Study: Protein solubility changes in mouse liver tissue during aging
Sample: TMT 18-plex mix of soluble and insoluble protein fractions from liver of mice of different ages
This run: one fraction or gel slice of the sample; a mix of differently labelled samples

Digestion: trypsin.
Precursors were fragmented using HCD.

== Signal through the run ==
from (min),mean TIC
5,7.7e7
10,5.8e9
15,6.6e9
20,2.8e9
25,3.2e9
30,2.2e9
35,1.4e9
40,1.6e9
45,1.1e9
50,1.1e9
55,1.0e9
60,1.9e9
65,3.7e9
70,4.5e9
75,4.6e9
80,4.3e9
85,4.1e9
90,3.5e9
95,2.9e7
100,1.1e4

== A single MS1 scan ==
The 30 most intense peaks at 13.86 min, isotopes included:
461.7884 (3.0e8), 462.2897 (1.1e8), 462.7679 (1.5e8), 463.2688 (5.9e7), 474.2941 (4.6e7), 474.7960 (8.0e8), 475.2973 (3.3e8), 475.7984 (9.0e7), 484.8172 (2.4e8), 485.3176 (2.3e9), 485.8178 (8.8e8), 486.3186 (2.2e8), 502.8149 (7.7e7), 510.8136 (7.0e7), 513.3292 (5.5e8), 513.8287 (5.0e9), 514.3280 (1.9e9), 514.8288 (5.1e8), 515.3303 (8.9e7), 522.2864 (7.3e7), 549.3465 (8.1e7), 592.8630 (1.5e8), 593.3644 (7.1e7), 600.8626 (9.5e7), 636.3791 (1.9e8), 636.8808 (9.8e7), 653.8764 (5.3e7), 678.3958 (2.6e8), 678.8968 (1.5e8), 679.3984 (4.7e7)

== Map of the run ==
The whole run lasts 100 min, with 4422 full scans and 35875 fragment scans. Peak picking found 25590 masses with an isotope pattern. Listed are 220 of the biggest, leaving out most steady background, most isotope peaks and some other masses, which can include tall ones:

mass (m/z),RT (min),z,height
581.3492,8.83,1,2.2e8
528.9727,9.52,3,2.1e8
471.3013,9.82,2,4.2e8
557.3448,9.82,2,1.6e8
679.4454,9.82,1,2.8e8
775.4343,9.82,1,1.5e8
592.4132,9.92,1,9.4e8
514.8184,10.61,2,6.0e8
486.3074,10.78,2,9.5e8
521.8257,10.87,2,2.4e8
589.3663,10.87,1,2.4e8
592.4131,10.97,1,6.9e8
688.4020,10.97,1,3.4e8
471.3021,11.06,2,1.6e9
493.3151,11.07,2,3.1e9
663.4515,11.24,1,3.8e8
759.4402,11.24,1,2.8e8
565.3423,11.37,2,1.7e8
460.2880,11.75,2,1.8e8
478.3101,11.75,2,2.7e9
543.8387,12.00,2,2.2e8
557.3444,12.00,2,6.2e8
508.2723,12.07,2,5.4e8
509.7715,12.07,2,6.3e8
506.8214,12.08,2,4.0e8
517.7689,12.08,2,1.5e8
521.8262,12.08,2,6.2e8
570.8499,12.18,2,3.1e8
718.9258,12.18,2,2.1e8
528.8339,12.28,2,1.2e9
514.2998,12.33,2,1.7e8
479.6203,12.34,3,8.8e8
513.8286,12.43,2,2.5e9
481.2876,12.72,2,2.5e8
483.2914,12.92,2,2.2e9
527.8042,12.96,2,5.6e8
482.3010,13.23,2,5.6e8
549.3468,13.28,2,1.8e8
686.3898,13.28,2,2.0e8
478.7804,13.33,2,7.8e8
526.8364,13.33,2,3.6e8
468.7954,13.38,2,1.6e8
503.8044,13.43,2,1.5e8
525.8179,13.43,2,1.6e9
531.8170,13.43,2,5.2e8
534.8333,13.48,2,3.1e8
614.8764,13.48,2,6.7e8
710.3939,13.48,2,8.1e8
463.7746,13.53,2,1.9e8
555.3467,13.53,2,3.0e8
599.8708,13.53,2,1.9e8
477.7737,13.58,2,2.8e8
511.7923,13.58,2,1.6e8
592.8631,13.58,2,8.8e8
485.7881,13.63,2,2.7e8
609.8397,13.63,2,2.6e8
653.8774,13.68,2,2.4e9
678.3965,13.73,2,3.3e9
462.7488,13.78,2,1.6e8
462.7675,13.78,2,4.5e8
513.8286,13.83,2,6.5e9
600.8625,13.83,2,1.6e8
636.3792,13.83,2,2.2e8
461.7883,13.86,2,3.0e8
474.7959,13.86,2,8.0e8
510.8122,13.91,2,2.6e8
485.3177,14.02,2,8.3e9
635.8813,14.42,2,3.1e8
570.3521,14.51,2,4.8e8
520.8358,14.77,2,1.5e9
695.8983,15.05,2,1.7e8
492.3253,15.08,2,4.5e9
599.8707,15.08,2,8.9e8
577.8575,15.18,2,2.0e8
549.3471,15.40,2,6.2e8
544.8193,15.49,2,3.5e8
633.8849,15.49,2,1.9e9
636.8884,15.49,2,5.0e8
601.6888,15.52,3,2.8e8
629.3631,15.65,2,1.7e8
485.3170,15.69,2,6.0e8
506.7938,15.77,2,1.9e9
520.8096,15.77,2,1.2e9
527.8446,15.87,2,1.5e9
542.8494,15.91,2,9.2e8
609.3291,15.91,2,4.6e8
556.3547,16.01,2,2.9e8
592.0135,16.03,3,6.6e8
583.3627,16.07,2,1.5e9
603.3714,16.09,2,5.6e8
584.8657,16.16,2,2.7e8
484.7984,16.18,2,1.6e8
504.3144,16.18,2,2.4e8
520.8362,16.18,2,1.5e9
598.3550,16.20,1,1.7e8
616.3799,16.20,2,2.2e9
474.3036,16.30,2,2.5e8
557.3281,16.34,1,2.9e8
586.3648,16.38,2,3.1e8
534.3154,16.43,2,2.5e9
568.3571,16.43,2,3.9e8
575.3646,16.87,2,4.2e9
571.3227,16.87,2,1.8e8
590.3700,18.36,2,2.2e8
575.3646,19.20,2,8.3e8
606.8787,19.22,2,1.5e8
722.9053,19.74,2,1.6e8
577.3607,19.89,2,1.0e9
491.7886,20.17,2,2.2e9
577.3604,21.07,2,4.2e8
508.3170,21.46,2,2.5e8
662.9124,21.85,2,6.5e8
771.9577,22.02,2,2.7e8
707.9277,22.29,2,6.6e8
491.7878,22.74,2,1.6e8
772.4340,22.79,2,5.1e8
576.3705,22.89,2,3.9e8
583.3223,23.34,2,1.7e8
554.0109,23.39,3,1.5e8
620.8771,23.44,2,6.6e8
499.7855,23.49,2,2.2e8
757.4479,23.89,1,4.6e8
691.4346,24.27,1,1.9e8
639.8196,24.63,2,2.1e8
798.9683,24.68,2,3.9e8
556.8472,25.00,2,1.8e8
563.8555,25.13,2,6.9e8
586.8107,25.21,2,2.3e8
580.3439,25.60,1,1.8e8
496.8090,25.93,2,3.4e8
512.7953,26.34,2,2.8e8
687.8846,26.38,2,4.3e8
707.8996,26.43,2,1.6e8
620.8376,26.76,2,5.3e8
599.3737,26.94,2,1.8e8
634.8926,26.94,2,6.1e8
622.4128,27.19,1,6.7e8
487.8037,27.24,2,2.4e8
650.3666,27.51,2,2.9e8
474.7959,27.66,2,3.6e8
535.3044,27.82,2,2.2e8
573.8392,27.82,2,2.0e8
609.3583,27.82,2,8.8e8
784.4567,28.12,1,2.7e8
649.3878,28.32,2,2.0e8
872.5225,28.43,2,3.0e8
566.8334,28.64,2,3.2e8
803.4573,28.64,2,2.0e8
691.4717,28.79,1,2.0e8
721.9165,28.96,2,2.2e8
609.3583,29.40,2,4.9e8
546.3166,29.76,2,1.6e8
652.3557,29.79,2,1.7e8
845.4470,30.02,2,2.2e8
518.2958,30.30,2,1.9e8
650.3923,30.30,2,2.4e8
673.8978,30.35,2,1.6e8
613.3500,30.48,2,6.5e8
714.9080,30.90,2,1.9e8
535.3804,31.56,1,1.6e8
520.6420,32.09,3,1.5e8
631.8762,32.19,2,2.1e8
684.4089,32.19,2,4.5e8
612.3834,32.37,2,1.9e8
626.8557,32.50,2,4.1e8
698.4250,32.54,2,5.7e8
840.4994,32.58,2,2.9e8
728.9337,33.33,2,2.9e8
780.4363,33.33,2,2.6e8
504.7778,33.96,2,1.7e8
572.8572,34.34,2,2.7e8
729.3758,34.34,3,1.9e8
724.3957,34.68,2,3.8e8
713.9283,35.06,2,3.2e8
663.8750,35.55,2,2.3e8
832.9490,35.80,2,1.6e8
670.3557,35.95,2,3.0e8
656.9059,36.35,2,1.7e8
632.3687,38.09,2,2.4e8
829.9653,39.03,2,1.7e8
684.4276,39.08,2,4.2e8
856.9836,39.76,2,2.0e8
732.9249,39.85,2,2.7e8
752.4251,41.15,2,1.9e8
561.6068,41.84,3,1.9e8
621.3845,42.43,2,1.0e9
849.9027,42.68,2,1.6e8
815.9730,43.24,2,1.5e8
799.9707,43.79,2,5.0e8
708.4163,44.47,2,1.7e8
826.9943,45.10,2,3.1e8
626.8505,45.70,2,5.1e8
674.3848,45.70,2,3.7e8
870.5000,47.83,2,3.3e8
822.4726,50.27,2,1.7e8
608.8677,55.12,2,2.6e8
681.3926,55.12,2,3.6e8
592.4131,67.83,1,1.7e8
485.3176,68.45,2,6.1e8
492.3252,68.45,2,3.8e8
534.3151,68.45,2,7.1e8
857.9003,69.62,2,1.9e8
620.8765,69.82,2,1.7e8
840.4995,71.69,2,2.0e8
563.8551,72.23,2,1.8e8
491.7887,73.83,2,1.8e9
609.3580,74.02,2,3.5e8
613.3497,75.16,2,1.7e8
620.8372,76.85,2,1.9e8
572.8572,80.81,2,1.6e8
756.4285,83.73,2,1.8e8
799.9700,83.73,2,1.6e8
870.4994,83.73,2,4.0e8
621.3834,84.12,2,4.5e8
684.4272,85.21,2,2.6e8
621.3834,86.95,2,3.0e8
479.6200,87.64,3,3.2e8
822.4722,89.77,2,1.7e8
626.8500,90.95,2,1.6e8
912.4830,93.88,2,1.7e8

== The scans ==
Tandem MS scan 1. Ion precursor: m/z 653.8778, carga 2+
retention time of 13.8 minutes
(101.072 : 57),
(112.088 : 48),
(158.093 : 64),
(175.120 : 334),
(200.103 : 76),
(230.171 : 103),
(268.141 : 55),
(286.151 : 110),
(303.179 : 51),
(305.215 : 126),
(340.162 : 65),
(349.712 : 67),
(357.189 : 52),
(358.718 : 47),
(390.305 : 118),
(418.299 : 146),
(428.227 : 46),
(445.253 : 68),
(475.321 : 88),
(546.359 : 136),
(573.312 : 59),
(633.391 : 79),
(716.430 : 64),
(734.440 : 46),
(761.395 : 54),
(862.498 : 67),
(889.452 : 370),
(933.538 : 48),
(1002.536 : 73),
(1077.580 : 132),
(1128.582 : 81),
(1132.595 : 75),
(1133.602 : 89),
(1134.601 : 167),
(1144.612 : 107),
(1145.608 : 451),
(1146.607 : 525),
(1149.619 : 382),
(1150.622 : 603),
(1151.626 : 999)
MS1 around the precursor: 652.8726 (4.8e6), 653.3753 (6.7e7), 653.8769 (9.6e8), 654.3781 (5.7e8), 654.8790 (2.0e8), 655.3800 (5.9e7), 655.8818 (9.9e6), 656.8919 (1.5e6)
Marked peaks:
y1 +R	175.120
y2 +Q	303.179
y4 +AA	445.253
y5 +Q	573.312
y7 +ST	761.395
y9 +GA	889.452
b1 +[TMTpro]-I	418.299
b2 +G	475.321
b3 +A	546.359
b4 +S	633.391
b5 +T	734.440
b6 +Q	862.498
b7 +A	933.538
y1-NH3	158.093
y2-NH3	286.151
y3-NH3	357.189
y4-NH3	428.227
b5-H2O	716.430
a1	390.305
immonium Q	101.072
immonium R-NH3	112.088
whole tag	305.215
Top hit: [TMTpro]-IGASTQAAQR
P(correct): 0.99
Protein: Carboxylesterase 1D (Ces1d, Q8VCT4)

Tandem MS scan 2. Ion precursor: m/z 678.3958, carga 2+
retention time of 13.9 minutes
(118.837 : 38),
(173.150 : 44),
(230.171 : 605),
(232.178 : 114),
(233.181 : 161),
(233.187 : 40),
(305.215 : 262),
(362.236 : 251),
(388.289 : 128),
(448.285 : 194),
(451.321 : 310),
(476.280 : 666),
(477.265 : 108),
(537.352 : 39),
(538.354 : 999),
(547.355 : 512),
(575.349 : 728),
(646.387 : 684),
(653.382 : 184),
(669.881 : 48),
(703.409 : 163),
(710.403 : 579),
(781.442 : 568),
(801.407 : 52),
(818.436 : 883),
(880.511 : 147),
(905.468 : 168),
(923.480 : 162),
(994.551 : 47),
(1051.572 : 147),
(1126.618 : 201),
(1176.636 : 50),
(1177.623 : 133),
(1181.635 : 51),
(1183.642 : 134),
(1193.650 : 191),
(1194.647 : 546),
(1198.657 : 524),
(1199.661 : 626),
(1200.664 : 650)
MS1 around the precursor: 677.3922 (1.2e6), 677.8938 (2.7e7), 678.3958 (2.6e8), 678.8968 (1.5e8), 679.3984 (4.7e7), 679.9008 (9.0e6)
Marked peaks:
y1 +K[TMTpro]	451.321
y2 +S	538.354
y3 +D	653.382
y4 +G	710.403
y5 +A	781.442
y6 +V	880.511
y7 +N	994.551
b1 +[TMTpro]-G	362.236
b2 +N	476.280
b3 +V	575.349
b4 +A	646.387
b5 +G	703.409
b6 +D	818.436
b7 +S	905.468
b6-NH3	801.407
a2	448.285
a3	547.355
precursor-NH3^2	669.881
whole tag	305.215
Top hit: [TMTpro]-GNVAGDSK[TMTpro]
P(correct): 0.99
Protein: Elongation factor 1-alpha 1 (Eef1a1, P10126)

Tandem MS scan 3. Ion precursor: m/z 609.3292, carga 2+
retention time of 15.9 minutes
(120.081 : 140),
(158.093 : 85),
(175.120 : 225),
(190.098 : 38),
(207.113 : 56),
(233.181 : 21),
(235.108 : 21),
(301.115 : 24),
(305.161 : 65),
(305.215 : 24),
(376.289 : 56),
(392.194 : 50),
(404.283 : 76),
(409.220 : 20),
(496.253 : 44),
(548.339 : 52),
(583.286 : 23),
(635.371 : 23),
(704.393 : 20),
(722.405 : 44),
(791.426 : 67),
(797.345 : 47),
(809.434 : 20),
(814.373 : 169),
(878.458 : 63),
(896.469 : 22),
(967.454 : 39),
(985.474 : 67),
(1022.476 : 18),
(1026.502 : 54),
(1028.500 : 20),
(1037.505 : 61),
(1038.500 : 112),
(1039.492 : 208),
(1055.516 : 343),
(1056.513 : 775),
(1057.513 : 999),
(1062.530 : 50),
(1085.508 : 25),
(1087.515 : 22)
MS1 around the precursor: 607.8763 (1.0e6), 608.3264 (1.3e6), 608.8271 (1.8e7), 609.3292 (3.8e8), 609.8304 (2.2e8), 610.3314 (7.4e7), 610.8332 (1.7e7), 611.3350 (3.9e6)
Marked peaks:
y1 +R	175.120
y3 +SF	409.220
y4 +S	496.253
y5 +S	583.286
y8 +GSS	814.373
b1 +[TMTpro]-V	404.283
b3 +GS	548.339
b4 +S	635.371
b5 +S	722.405
b6 +S	809.434
b7 +S	896.469
y1-NH3	158.093
y2-NH3	305.161
y3-NH3	392.194
y8-NH3	797.345
b5-H2O	704.393
b6-H2O	791.426
b7-H2O	878.458
a1	376.289
immonium F	120.081
whole tag	305.215
Top hit: [TMTpro]-VGSSSSSFR
P(correct): 0.99
Protein: Keratin, type II cytoskeletal 8 (Krt8, P11679) (or a close relative)

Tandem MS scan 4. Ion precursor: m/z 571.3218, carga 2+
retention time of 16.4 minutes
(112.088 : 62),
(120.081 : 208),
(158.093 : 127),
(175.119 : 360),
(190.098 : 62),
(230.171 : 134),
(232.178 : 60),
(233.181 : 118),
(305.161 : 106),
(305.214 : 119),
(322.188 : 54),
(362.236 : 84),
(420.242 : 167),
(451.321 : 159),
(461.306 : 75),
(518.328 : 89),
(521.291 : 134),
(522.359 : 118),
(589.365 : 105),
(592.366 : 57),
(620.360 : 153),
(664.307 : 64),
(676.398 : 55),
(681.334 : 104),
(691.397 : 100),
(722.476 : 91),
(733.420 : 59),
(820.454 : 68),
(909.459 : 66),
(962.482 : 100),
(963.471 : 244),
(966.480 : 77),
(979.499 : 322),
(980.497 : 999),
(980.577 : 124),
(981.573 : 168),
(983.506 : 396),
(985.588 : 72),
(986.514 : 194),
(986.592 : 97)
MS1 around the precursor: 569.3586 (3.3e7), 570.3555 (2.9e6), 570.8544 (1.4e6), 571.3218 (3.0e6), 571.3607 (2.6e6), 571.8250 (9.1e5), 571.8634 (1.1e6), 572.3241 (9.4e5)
Marked peaks:
y1 +R	175.119
y2 +F	322.188
y7	681.334
b1 +[TMTpro]-G	362.236
b2 +V	461.306
b3 +G	518.328
b4 +A	589.365
b5 +S	676.398
b6 +G	733.420
b7 +S	820.454
y1-NH3	158.093
y2-NH3	305.161
y7-NH3	664.307
immonium R-NH3	112.088
immonium F	120.081
whole tag	305.214
Top hit: [TMTpro]-GVGASGSFR
P(correct): 0.99
Protein: Histone H1.0 (H1-0, P10922)

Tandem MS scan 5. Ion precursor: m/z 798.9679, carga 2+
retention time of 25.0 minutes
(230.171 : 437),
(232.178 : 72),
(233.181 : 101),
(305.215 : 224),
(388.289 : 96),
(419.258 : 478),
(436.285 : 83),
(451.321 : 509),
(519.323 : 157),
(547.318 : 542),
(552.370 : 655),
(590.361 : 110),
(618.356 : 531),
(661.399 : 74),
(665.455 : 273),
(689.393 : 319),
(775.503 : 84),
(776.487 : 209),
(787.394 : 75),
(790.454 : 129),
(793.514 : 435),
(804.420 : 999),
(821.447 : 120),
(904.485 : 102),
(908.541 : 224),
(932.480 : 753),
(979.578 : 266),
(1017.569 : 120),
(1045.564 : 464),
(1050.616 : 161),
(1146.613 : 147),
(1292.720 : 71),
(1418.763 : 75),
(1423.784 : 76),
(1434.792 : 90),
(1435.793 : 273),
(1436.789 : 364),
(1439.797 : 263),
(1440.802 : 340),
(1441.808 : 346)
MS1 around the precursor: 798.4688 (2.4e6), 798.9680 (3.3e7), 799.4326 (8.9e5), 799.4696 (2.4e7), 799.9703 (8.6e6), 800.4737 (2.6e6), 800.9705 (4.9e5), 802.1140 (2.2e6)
Marked peaks:
y1 +K[TMTpro]	451.321
y2 +T	552.370
y3 +I	665.455
y4 +Q	793.514
y5 +D	908.541
y6 +A	979.578
y7 +A	1050.616
b1 +[TMTpro]-N	419.258
b2 +Q	547.318
b3 +A	618.356
b4 +A	689.393
b5 +D	804.420
b6 +Q	932.480
b7 +I	1045.564
b8 +T	1146.613
y4-H2O	775.503
y4-NH3	776.487
b5-NH3	787.394
a2	519.323
a3	590.361
a4	661.399
a6	904.485
a7	1017.569
precursor-NH3^2	790.454
whole tag	305.215
Top hit: [TMTpro]-NQAADQITK[TMTpro]
P(correct): 0.99
Protein: Succinate--CoA ligase [GDP-forming] subunit beta, mitochondrial (Suclg2, Q9Z2I8)

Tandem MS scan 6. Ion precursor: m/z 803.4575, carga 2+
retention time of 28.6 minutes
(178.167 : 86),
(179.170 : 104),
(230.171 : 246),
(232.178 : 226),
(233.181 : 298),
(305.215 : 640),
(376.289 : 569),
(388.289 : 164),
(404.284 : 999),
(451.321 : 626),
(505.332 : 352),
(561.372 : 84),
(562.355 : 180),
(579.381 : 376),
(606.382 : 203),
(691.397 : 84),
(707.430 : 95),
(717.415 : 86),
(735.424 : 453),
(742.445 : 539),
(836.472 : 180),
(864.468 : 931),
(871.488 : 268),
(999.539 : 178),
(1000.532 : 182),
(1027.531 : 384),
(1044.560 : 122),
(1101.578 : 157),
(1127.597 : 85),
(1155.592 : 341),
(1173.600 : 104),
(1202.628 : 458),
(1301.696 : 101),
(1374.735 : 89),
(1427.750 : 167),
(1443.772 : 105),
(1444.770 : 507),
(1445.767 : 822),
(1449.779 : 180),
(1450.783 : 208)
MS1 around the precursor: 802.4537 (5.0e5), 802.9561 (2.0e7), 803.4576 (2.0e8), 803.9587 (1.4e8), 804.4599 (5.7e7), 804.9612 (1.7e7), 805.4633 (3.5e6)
Marked peaks:
y1 +K[TMTpro]	451.321
y2 +Q	579.381
y3 +Y	742.445
y4 +E	871.488
y5 +E	1000.532
y6 +T	1101.578
y7 +T	1202.628
b1 +[TMTpro]-V	404.284
b2 +T	505.332
b3 +T	606.382
b4 +E	735.424
b5 +E	864.468
b6 +Y	1027.531
b7 +Q	1155.592
y2-H2O	561.372
y2-NH3	562.355
b4-H2O	717.415
a1	376.289
a4	707.430
a5	836.472
a6	999.539
a7	1127.597
whole tag	305.215
Top hit: [TMTpro]-VTTEEYQK[TMTpro]
P(correct): 0.99
Protein: MICOS complex subunit Mic19 (Chchd3, Q9CRB9)

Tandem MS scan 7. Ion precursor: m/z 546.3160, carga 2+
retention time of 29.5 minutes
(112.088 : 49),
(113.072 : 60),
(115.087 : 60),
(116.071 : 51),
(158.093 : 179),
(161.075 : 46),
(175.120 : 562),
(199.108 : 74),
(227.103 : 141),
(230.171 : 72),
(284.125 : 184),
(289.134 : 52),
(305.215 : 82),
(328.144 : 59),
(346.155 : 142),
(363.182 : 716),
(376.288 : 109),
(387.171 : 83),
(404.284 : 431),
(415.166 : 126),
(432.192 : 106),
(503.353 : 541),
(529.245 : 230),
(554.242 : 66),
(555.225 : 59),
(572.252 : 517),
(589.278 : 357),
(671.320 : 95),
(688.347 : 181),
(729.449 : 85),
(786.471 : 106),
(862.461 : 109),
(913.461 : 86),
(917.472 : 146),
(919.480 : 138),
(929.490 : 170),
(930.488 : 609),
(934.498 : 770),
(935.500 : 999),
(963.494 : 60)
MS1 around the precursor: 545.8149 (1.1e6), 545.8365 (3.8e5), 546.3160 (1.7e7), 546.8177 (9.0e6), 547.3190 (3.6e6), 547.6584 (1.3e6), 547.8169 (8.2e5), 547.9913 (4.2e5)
Marked peaks:
y1 +R	175.120
y3 +GM	363.182
y5 +PE	589.278
y6 +V	688.347
b1 +[TMTpro]-V	404.284
b2 +V	503.353
b4 +PE	729.449
b5 +G	786.471
y1-NH3	158.093
y2-NH3	289.134
y3-NH3	346.155
y5-NH3	572.252
y6-NH3	671.320
a1	376.288
PE-CO internal	199.108
PE internal	227.103
PEG internal	284.125
PEGM internal	415.166
immonium R-NH3	112.088
whole tag	305.215
Top hit: [TMTpro]-VVPEGMR
P(correct): 0.99
Protein: Complement C3 (C3, P01027)

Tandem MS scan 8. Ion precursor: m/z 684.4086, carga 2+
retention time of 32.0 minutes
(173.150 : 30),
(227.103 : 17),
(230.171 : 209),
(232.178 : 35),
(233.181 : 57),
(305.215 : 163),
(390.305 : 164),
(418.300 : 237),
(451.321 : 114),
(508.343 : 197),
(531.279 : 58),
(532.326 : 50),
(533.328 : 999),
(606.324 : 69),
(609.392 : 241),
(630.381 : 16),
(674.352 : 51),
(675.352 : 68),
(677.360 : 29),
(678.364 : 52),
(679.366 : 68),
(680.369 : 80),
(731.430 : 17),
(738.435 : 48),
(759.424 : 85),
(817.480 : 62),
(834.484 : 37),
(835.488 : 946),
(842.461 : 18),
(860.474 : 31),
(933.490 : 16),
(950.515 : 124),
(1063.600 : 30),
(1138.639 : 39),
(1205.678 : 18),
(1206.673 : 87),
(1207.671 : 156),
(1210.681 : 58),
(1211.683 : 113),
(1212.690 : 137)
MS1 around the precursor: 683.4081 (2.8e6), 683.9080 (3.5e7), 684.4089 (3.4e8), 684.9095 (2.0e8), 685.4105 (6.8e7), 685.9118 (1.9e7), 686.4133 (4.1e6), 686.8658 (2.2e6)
Marked peaks:
y1 +K[TMTpro]	451.321
y2 +G	508.343
y3 +T	609.392
y4 +E	738.435
y5 +P	835.488
y6 +D	950.515
b1 +[TMTpro]-L	418.300
b2 +D	533.328
b3 +P	630.381
b4 +E	759.424
b5 +T	860.474
y5-H2O	817.480
y6-NH3	933.490
b5-H2O	842.461
a1	390.305
a4	731.430
PE internal	227.103
whole tag	305.215
Top hit: [TMTpro]-LDPETGK[TMTpro]
P(correct): 0.99
Protein: Regucalcin (Rgn, Q64374)

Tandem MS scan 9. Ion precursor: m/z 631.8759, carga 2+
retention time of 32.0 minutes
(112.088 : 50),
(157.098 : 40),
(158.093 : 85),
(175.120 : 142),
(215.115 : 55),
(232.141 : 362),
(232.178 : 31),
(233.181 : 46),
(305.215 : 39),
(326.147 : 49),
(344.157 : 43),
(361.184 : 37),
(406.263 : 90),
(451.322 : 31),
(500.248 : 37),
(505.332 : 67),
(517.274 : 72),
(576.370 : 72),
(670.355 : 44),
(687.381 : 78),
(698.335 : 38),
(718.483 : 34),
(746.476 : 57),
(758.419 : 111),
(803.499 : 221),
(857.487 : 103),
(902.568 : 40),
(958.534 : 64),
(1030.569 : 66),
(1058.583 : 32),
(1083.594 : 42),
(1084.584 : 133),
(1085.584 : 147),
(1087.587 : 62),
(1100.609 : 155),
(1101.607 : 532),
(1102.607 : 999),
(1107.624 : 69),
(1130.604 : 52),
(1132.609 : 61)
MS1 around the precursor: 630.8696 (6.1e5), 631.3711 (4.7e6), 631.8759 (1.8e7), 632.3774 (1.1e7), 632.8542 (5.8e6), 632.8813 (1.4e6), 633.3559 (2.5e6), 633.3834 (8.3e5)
Marked peaks:
y1 +R	175.120
y2 +G	232.141
y3 +E	361.184
y5 +GV	517.274
y7 +GI	687.381
y8 +A	758.419
y9 +V	857.487
b1 +[TMTpro]-T	406.263
b2 +V	505.332
b3 +A	576.370
b5 +GI	746.476
b6 +G	803.499
b7 +V	902.568
y1-NH3	158.093
y2-NH3	215.115
y3-NH3	344.157
y5-NH3	500.248
y7-NH3	670.355
a5	718.483
immonium R-NH3	112.088
whole tag	305.215
Top hit: [TMTpro]-TVAGIGVEGR
P(correct): 0.99
Protein: Bile salt export pump (Abcb11, Q9QY30)

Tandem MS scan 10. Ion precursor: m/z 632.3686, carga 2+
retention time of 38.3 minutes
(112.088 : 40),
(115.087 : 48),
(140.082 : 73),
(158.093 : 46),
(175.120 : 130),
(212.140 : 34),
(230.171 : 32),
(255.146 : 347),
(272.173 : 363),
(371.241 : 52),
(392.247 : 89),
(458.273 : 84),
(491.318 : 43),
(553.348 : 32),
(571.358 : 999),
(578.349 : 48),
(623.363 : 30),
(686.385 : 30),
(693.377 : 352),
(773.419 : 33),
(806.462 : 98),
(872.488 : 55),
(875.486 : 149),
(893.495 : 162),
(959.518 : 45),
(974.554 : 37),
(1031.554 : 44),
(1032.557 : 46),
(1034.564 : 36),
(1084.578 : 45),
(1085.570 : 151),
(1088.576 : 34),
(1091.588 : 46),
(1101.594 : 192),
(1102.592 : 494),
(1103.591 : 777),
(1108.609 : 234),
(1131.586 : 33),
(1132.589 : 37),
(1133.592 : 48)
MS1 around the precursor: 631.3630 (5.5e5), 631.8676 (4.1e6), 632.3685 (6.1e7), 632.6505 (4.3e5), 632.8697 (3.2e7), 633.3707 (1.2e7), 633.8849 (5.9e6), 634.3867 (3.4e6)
Marked peaks:
y1 +R	175.120
y2 +P	272.173
y3 +V	371.241
y4 +S	458.273
y5 +L	571.358
y6 +D	686.385
y7 +S	773.419
y8 +V	872.488
b1 +[TMTpro]-S	392.247
b2 +V	491.318
b3 +S	578.349
b4 +D	693.377
b5 +L	806.462
b6 +S	893.495
y1-NH3	158.093
y2-NH3	255.146
y5-H2O	553.348
b6-H2O	875.486
b7-H2O	974.554
precursor-H2O^2	623.363
immonium R-NH3	112.088
Top hit: [TMTpro]-SVSDLSVPR
P(correct): 0.99
Protein: Mitochondrial carnitine/acylcarnitine carrier protein (Slc25a20, Q9Z2Z6)

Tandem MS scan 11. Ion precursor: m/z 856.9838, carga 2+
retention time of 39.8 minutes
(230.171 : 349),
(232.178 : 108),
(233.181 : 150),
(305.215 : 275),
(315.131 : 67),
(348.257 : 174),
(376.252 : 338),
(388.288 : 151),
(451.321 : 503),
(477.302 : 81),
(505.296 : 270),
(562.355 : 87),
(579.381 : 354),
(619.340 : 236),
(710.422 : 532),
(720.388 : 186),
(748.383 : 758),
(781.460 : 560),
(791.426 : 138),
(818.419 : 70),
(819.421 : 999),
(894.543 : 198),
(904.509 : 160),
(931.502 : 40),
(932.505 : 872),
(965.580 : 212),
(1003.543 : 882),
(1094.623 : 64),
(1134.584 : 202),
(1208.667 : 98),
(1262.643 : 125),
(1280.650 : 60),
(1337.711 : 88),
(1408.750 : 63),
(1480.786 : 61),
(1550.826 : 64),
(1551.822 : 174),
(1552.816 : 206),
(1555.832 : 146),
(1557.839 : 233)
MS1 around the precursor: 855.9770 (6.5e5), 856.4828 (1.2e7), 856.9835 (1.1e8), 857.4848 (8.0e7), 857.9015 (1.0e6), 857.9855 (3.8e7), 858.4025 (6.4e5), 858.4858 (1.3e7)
Marked peaks:
y1 +K[TMTpro]	451.321
y2 +Q	579.381
y3 +M	710.422
y4 +A	781.460
y5 +L	894.543
y6 +A	965.580
y7 +E	1094.623
y8 +N	1208.667
y9 +E	1337.711
b1 +[TMTpro]-A	376.252
b2 +E	505.296
b3 +N	619.340
b4 +E	748.383
b5 +A	819.421
b6 +L	932.505
b7 +A	1003.543
b8 +M	1134.584
b9 +Q	1262.643
y2-NH3	562.355
a1	348.257
a2	477.302
a4	720.388
a5	791.426
a6	904.509
NEA internal	315.131
whole tag	305.215
Top hit: [TMTpro]-AENEALAMQK[TMTpro]
P(correct): 0.99
Protein: B-cell receptor-associated protein 31 (Bcap31, Q61335)

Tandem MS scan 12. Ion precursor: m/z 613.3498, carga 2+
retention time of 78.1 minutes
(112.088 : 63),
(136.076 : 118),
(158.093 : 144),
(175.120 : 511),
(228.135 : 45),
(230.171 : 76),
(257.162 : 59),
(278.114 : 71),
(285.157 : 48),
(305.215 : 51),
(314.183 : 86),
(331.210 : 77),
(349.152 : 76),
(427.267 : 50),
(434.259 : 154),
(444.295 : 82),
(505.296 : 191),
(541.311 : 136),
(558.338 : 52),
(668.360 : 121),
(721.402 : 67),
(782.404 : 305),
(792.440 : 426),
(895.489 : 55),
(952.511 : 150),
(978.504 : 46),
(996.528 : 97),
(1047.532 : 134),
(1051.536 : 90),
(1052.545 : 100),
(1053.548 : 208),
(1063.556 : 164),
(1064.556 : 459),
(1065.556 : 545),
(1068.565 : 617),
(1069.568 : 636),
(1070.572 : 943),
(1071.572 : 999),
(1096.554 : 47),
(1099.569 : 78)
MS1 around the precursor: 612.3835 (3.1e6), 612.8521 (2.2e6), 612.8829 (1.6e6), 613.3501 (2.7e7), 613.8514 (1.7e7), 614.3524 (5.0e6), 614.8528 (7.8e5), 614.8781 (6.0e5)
Marked peaks:
y1 +R	175.120
y3 +GV	331.210
y4 +L	444.295
y5 +N	558.338
y6 +Y	721.402
y7 +A	792.440
b1 +[TMTpro]-E	434.259
b2 +A	505.296
b3 +Y	668.360
b4 +N	782.404
b5 +L	895.489
b6 +G	952.511
y1-NH3	158.093
y2-NH3	257.162
y3-NH3	314.183
y4-NH3	427.267
y5-NH3	541.311
NLG internal	285.157
AYN internal	349.152
immonium R-NH3	112.088
immonium Y	136.076
whole tag	305.215
Top hit: [TMTpro]-EAYNLGVR
P(correct): 0.99
Protein: Betaine--homocysteine S-methyltransferase 1 (Bhmt, O35490)

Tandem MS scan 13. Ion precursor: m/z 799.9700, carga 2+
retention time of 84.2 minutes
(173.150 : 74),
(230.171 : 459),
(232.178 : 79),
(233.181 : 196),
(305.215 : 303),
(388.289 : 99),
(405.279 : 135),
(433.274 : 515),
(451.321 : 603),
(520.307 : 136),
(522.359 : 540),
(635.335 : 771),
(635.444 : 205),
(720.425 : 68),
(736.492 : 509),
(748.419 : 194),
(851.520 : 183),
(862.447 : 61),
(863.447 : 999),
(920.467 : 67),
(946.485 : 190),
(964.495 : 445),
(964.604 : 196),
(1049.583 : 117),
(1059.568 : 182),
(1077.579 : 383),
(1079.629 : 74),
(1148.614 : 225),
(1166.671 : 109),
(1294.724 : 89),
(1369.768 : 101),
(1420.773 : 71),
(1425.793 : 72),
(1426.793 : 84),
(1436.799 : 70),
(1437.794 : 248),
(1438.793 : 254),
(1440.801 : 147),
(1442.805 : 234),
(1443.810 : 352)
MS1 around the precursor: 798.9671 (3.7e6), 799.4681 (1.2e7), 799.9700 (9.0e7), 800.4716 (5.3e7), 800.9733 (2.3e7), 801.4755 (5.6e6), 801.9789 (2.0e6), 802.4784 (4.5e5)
Marked peaks:
y1 +K[TMTpro]	451.321
y2 +A	522.359
y3 +L	635.444
y4 +T	736.492
y5 +D	851.520
y6 +L	964.604
y7 +D	1079.629
y8 +S	1166.671
b1 +[TMTpro]-Q	433.274
b2 +S	520.307
b3 +D	635.335
b4 +L	748.419
b5 +D	863.447
b6 +T	964.495
b7 +L	1077.579
b8 +A	1148.614
b6-H2O	946.485
b7-H2O	1059.568
a1	405.279
a4	720.425
a7	1049.583
whole tag	305.215
Top hit: [TMTpro]-QSDLDTLAK[TMTpro]
P(correct): 0.99
Protein: Ornithine transcarbamylase, mitochondrial (Otc, P11725)

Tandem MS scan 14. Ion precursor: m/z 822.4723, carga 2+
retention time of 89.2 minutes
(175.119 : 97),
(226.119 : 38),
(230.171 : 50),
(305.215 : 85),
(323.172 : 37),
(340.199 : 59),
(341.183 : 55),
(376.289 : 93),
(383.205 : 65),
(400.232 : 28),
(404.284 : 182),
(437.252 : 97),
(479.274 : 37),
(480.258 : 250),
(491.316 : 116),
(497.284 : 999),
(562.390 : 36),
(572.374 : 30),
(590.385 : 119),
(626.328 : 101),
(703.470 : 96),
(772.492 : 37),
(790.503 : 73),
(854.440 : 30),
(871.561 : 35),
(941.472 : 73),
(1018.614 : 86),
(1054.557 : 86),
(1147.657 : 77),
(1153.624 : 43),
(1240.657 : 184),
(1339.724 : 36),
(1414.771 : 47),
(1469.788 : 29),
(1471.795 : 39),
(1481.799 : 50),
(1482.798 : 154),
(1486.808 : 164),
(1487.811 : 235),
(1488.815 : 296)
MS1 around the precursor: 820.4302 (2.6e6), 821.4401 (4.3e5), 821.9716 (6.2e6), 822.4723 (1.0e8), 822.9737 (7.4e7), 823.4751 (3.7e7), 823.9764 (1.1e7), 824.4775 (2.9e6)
Marked peaks:
y1 +R	175.119
y3 +PQ	400.232
y4 +P	497.284
y5 +E	626.328
y7 +VE	854.440
y8 +S	941.472
y9 +I	1054.557
y10 +V	1153.624
y11 +S	1240.657
b1 +[TMTpro]-V	404.284
b2 +S	491.316
b3 +V	590.385
b4 +I	703.470
b5 +S	790.503
b7 +VE	1018.614
b8 +E	1147.657
y3-NH3	383.205
y4-H2O	479.274
y4-NH3	480.258
b3-H2O	572.374
b5-H2O	772.492
b6-H2O	871.561
a1	376.289
a3	562.390
PQ internal	226.119
PPQ internal	323.172
whole tag	305.215
Top hit: [TMTpro]-VSVISVEEPPQR
P(correct): 0.99
Protein: Electron transfer flavoprotein subunit beta (Etfb, Q9DCW4)

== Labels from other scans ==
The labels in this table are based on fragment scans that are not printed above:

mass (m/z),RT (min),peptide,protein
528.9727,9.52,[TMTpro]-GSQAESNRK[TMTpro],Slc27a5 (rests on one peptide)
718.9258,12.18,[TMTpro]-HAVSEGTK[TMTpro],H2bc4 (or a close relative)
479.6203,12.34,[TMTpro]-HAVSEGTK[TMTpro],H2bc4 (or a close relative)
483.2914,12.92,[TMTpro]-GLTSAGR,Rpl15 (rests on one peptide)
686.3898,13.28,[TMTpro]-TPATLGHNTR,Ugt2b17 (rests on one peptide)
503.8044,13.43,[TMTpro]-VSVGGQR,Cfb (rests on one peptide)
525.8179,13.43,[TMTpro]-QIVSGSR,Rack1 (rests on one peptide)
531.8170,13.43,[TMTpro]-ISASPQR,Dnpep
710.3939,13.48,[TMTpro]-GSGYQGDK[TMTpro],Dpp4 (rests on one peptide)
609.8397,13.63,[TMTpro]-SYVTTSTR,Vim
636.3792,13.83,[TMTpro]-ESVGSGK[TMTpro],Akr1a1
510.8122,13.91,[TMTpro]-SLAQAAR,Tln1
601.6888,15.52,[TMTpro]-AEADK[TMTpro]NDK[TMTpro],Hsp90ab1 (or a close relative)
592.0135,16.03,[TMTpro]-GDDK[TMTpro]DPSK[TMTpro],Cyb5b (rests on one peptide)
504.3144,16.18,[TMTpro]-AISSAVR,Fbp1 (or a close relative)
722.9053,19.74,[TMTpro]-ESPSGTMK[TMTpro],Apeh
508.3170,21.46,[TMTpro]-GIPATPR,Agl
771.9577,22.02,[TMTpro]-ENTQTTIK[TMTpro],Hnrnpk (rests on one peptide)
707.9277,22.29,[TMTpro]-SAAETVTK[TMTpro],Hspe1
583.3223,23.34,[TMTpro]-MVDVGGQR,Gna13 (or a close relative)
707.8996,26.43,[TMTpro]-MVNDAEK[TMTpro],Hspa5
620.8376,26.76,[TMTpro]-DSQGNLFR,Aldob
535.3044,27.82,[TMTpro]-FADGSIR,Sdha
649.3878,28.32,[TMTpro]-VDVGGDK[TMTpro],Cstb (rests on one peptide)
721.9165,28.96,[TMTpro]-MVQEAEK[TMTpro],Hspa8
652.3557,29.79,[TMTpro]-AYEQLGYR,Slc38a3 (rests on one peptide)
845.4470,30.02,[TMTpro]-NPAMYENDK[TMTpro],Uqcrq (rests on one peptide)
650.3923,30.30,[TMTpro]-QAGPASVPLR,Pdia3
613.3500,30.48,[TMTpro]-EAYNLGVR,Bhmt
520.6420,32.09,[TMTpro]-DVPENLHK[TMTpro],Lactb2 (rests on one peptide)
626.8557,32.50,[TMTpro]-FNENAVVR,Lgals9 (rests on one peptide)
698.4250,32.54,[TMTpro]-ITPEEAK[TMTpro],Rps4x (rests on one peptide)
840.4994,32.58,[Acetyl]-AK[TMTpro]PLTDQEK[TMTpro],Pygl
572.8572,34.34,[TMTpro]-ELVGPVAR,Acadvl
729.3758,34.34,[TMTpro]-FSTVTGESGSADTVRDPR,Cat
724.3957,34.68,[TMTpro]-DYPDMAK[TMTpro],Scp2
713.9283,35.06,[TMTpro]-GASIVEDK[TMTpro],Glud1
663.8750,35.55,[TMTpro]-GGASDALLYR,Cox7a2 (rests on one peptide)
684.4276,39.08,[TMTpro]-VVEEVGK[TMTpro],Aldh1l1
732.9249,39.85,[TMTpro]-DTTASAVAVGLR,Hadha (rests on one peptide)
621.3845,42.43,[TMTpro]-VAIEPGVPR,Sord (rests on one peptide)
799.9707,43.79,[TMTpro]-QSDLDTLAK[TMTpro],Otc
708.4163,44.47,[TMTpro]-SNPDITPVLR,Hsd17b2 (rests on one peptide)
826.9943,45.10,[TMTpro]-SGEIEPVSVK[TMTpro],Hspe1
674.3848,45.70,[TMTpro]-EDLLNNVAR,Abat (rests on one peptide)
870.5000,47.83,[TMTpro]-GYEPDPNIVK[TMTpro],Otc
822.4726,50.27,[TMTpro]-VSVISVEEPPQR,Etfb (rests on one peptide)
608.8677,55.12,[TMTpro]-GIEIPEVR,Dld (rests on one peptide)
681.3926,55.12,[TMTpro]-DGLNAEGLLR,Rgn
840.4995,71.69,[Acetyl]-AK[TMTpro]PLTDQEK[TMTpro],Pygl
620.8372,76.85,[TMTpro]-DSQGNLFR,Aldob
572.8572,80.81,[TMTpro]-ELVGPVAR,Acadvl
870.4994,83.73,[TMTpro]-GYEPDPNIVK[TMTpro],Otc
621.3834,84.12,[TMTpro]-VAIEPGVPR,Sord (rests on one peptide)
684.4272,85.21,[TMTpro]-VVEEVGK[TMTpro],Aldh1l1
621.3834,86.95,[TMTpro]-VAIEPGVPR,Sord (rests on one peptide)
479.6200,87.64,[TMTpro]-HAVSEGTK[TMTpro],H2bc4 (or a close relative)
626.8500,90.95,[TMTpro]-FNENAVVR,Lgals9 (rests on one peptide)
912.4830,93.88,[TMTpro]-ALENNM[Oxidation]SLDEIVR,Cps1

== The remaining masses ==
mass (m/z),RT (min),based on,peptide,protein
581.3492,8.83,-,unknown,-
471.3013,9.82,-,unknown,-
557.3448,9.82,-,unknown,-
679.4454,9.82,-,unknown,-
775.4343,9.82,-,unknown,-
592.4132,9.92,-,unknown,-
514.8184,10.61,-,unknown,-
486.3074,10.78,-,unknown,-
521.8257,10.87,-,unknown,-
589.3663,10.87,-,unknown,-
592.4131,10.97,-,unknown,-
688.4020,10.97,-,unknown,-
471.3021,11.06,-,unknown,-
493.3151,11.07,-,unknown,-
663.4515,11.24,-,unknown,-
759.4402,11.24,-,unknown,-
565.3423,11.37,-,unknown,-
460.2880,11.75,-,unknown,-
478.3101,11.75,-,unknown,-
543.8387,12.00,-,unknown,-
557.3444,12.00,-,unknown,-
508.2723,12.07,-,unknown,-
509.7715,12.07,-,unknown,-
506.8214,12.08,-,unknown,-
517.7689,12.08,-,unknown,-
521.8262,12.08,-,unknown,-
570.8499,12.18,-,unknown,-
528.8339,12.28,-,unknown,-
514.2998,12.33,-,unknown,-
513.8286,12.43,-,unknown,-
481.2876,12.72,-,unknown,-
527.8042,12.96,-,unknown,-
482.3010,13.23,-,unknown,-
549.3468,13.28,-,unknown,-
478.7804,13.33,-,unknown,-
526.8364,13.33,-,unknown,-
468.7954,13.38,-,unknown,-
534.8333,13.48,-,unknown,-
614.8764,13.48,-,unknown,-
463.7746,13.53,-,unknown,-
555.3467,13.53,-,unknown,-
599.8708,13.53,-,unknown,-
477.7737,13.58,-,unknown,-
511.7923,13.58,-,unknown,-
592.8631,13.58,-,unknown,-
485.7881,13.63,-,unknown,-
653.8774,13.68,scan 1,[TMTpro]-IGASTQAAQR,Ces1d
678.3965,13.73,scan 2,[TMTpro]-GNVAGDSK[TMTpro],Eef1a1
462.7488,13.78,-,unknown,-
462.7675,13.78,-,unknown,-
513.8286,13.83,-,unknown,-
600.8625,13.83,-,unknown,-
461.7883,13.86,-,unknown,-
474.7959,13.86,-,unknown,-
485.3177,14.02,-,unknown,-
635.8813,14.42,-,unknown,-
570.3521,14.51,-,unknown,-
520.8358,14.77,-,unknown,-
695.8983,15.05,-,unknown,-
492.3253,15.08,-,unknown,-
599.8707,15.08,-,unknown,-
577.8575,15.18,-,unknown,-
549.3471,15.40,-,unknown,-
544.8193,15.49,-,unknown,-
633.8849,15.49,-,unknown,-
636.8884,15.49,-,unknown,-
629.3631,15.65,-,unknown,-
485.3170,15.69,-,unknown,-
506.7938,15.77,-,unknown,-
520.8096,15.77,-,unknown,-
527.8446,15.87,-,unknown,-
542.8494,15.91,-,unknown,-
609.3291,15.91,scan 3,[TMTpro]-VGSSSSSFR,Krt8 (or a close relative)
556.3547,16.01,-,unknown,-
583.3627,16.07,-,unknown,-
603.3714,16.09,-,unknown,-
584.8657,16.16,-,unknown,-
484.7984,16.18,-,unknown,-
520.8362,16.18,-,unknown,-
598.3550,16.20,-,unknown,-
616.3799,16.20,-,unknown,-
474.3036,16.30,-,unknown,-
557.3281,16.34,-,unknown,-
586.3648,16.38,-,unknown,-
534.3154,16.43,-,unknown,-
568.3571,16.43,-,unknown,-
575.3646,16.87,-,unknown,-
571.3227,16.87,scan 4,[TMTpro]-GVGASGSFR,H1-0
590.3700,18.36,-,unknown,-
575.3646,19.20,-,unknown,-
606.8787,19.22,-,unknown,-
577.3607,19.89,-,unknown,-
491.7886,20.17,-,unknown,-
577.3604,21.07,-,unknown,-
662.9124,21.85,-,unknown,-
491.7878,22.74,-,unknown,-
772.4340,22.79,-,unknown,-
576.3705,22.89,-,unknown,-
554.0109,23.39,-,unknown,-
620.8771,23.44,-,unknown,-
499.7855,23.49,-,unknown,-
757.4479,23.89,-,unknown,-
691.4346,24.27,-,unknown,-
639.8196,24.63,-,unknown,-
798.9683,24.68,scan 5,[TMTpro]-NQAADQITK[TMTpro],Suclg2
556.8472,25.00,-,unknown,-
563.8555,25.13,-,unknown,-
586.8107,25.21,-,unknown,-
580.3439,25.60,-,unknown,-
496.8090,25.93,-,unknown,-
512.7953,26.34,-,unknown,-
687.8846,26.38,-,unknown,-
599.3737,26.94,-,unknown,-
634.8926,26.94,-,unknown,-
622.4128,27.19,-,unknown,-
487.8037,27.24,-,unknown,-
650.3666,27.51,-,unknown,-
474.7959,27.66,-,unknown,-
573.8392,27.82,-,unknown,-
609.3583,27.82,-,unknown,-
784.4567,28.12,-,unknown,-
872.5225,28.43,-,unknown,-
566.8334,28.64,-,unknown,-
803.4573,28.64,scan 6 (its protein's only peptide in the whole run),[TMTpro]-VTTEEYQK[TMTpro],Chchd3 (rests on one peptide)
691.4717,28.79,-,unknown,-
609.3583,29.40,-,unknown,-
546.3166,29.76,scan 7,[TMTpro]-VVPEGMR,C3
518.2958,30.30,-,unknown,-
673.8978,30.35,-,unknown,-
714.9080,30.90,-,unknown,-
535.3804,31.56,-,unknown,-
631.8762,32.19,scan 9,[TMTpro]-TVAGIGVEGR,Abcb11
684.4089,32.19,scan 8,[TMTpro]-LDPETGK[TMTpro],Rgn
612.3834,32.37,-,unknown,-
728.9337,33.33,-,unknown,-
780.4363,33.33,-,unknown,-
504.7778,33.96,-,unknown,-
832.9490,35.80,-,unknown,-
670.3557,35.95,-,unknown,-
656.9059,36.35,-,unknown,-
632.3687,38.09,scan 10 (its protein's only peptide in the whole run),[TMTpro]-SVSDLSVPR,Slc25a20 (rests on one peptide)
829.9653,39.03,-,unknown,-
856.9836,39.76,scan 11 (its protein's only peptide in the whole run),[TMTpro]-AENEALAMQK[TMTpro],Bcap31 (rests on one peptide)
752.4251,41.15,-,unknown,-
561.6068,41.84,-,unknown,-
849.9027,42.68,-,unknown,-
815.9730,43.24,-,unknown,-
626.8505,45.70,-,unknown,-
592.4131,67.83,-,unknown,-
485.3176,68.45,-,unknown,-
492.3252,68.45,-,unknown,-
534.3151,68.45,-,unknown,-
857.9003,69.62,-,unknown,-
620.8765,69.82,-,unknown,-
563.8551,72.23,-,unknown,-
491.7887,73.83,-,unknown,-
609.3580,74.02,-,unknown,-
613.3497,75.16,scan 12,[TMTpro]-EAYNLGVR,Bhmt
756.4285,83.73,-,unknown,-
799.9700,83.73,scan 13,[TMTpro]-QSDLDTLAK[TMTpro],Otc
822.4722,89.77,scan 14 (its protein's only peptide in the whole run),[TMTpro]-VSVISVEEPPQR,Etfb (rests on one peptide)

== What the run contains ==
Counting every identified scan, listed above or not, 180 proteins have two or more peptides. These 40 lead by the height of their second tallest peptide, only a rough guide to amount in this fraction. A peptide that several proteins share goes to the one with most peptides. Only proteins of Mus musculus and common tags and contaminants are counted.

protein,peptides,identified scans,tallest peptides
"Ornithine transcarbamylase, mitochondrial (Otc, P11725)",2,154,5.0e8 4.0e8
"Regucalcin (Rgn, Q64374)",2,63,4.5e8 3.6e8
"10 kDa heat shock protein, mitochondrial (Hspe1, Q64433)",2,363,6.6e8 3.1e8
"Sterol carrier protein 2 (Scp2, P32020)",2,537,3.8e8 2.9e8
"Heat shock cognate 71 kDa protein (Hspa8, P63017)",3,235,2.2e8 1.6e8 1.5e7
"Protein disulfide-isomerase A3 (Pdia3, P27773)",3,83,2.4e8 1.3e8 1.2e7
"Vimentin (Vim, P20152)",4,89,2.6e8 1.2e8 3.4e7
"Fructose-bisphosphate aldolase B (Aldob, Q91Y97)",3,127,5.3e8 8.5e7 9.5e6
"Histone H2B type 1-C/E/G (H2bc4, Q6ZWY9) (or a close relative)",4,68,8.8e8 8.2e7 2.4e6
"Carbamoyl-phosphate synthase [ammonia], mitochondrial (Cps1, Q8C196)",6,83,1.7e8 8.1e7 6.2e7
"Aldo-keto reductase family 1 member A1 (Akr1a1, Q9JII6)",2,8,2.2e8 8.1e7
"Catalase (Cat, P24270)",5,48,1.9e8 6.3e7 1.6e7
"Ribosome-binding protein 1 (Rrbp1, Q99PL5)",5,39,8.7e7 5.5e7 5.5e6
"Glycylpeptide N-tetradecanoyltransferase 1 (Nmt1, O70310)",2,7,7.5e7 5.5e7
"Clathrin heavy chain 1 (Cltc, Q68FD5)",3,95,1.5e8 5.0e7 2.3e7
"Vigilin (Hdlbp, Q8VDJ3)",2,54,1.2e8 5.0e7
"Glycogen debranching enzyme (Agl, F8VPN4)",2,34,2.5e8 4.9e7
"ATP synthase F(1) complex subunit alpha, mitochondrial (Atp5f1a, Q03265)",6,114,1.2e8 3.9e7 8.5e6
"Histone H1.0 (H1-0, P10922)",3,140,1.8e8 3.6e7 1.5e6
"Succinate dehydrogenase [ubiquinone] flavoprotein subunit, mitochondrial (Sdha, Q8K2B3)",2,5,2.2e8 3.5e7
"Keratin, type II cytoskeletal 8 (Krt8, P11679)",5,273,4.6e8 3.4e7 1.4e7
"Elongation factor 1-alpha 1 (Eef1a1, P10126)",2,418,3.3e9 3.3e7
"Fructose-1,6-bisphosphatase 1 (Fbp1, Q9QXD6)",4,62,2.4e8 3.2e7 5.1e6
"Complement C3 (C3, P01027)",5,107,1.6e8 2.7e7 1.3e7
"NADPH--cytochrome P450 reductase (Por, P37040)",2,17,1.2e8 2.6e7
"Nucleoside diphosphate kinase (Nme1nme2, E9PZF0)",2,11,2.8e7 2.6e7
"Very long-chain specific acyl-CoA dehydrogenase, mitochondrial (Acadvl, P50544)",2,103,2.7e8 2.2e7
"Endoplasmic reticulum chaperone BiP (Hspa5, P20029)",4,57,1.6e8 2.2e7 6.5e6
"Proteasome subunit beta type-1 (Psmb1, O09061)",2,9,2.9e7 2.2e7
"Serotransferrin (Tf, Q921I1)",2,16,4.6e7 2.1e7
"Glycogen phosphorylase, liver form (Pygl, Q9ET01)",3,64,2.9e8 1.9e7 8.6e6
"BAG family molecular chaperone regulator 3 (Bag3, Q9JLV1)",3,63,5.8e7 1.9e7 1.0e7
"SERPINE1 mRNA-binding protein 1 (Serbp1, Q9CY58)",3,48,7.9e7 1.9e7 7.9e6
"Vinculin (Vcl, Q64727)",3,35,1.3e8 1.9e7 7.3e6
"Actin, cytoplasmic 2 (Actg1, P63260) (or a close relative)",2,15,3.8e7 1.9e7
"Trifunctional enzyme subunit beta, mitochondrial (Hadhb, Q99JY0)",2,7,1.8e7 1.7e7
"Heterogeneous nuclear ribonucleoprotein A3 (Hnrnpa3, Q8BG05)",2,2,3.1e7 1.7e7
"Peroxisomal acyl-coenzyme A oxidase 2 (Acox2, Q9QXD1)",2,26,8.3e7 1.6e7
"RNA-binding motif protein, X chromosome (Rbmx, Q9WV02) (or a close relative)",2,19,8.8e7 1.4e7
"T-complex protein 1 subunit delta (Cct4, P80315)",2,10,1.4e8 1.4e7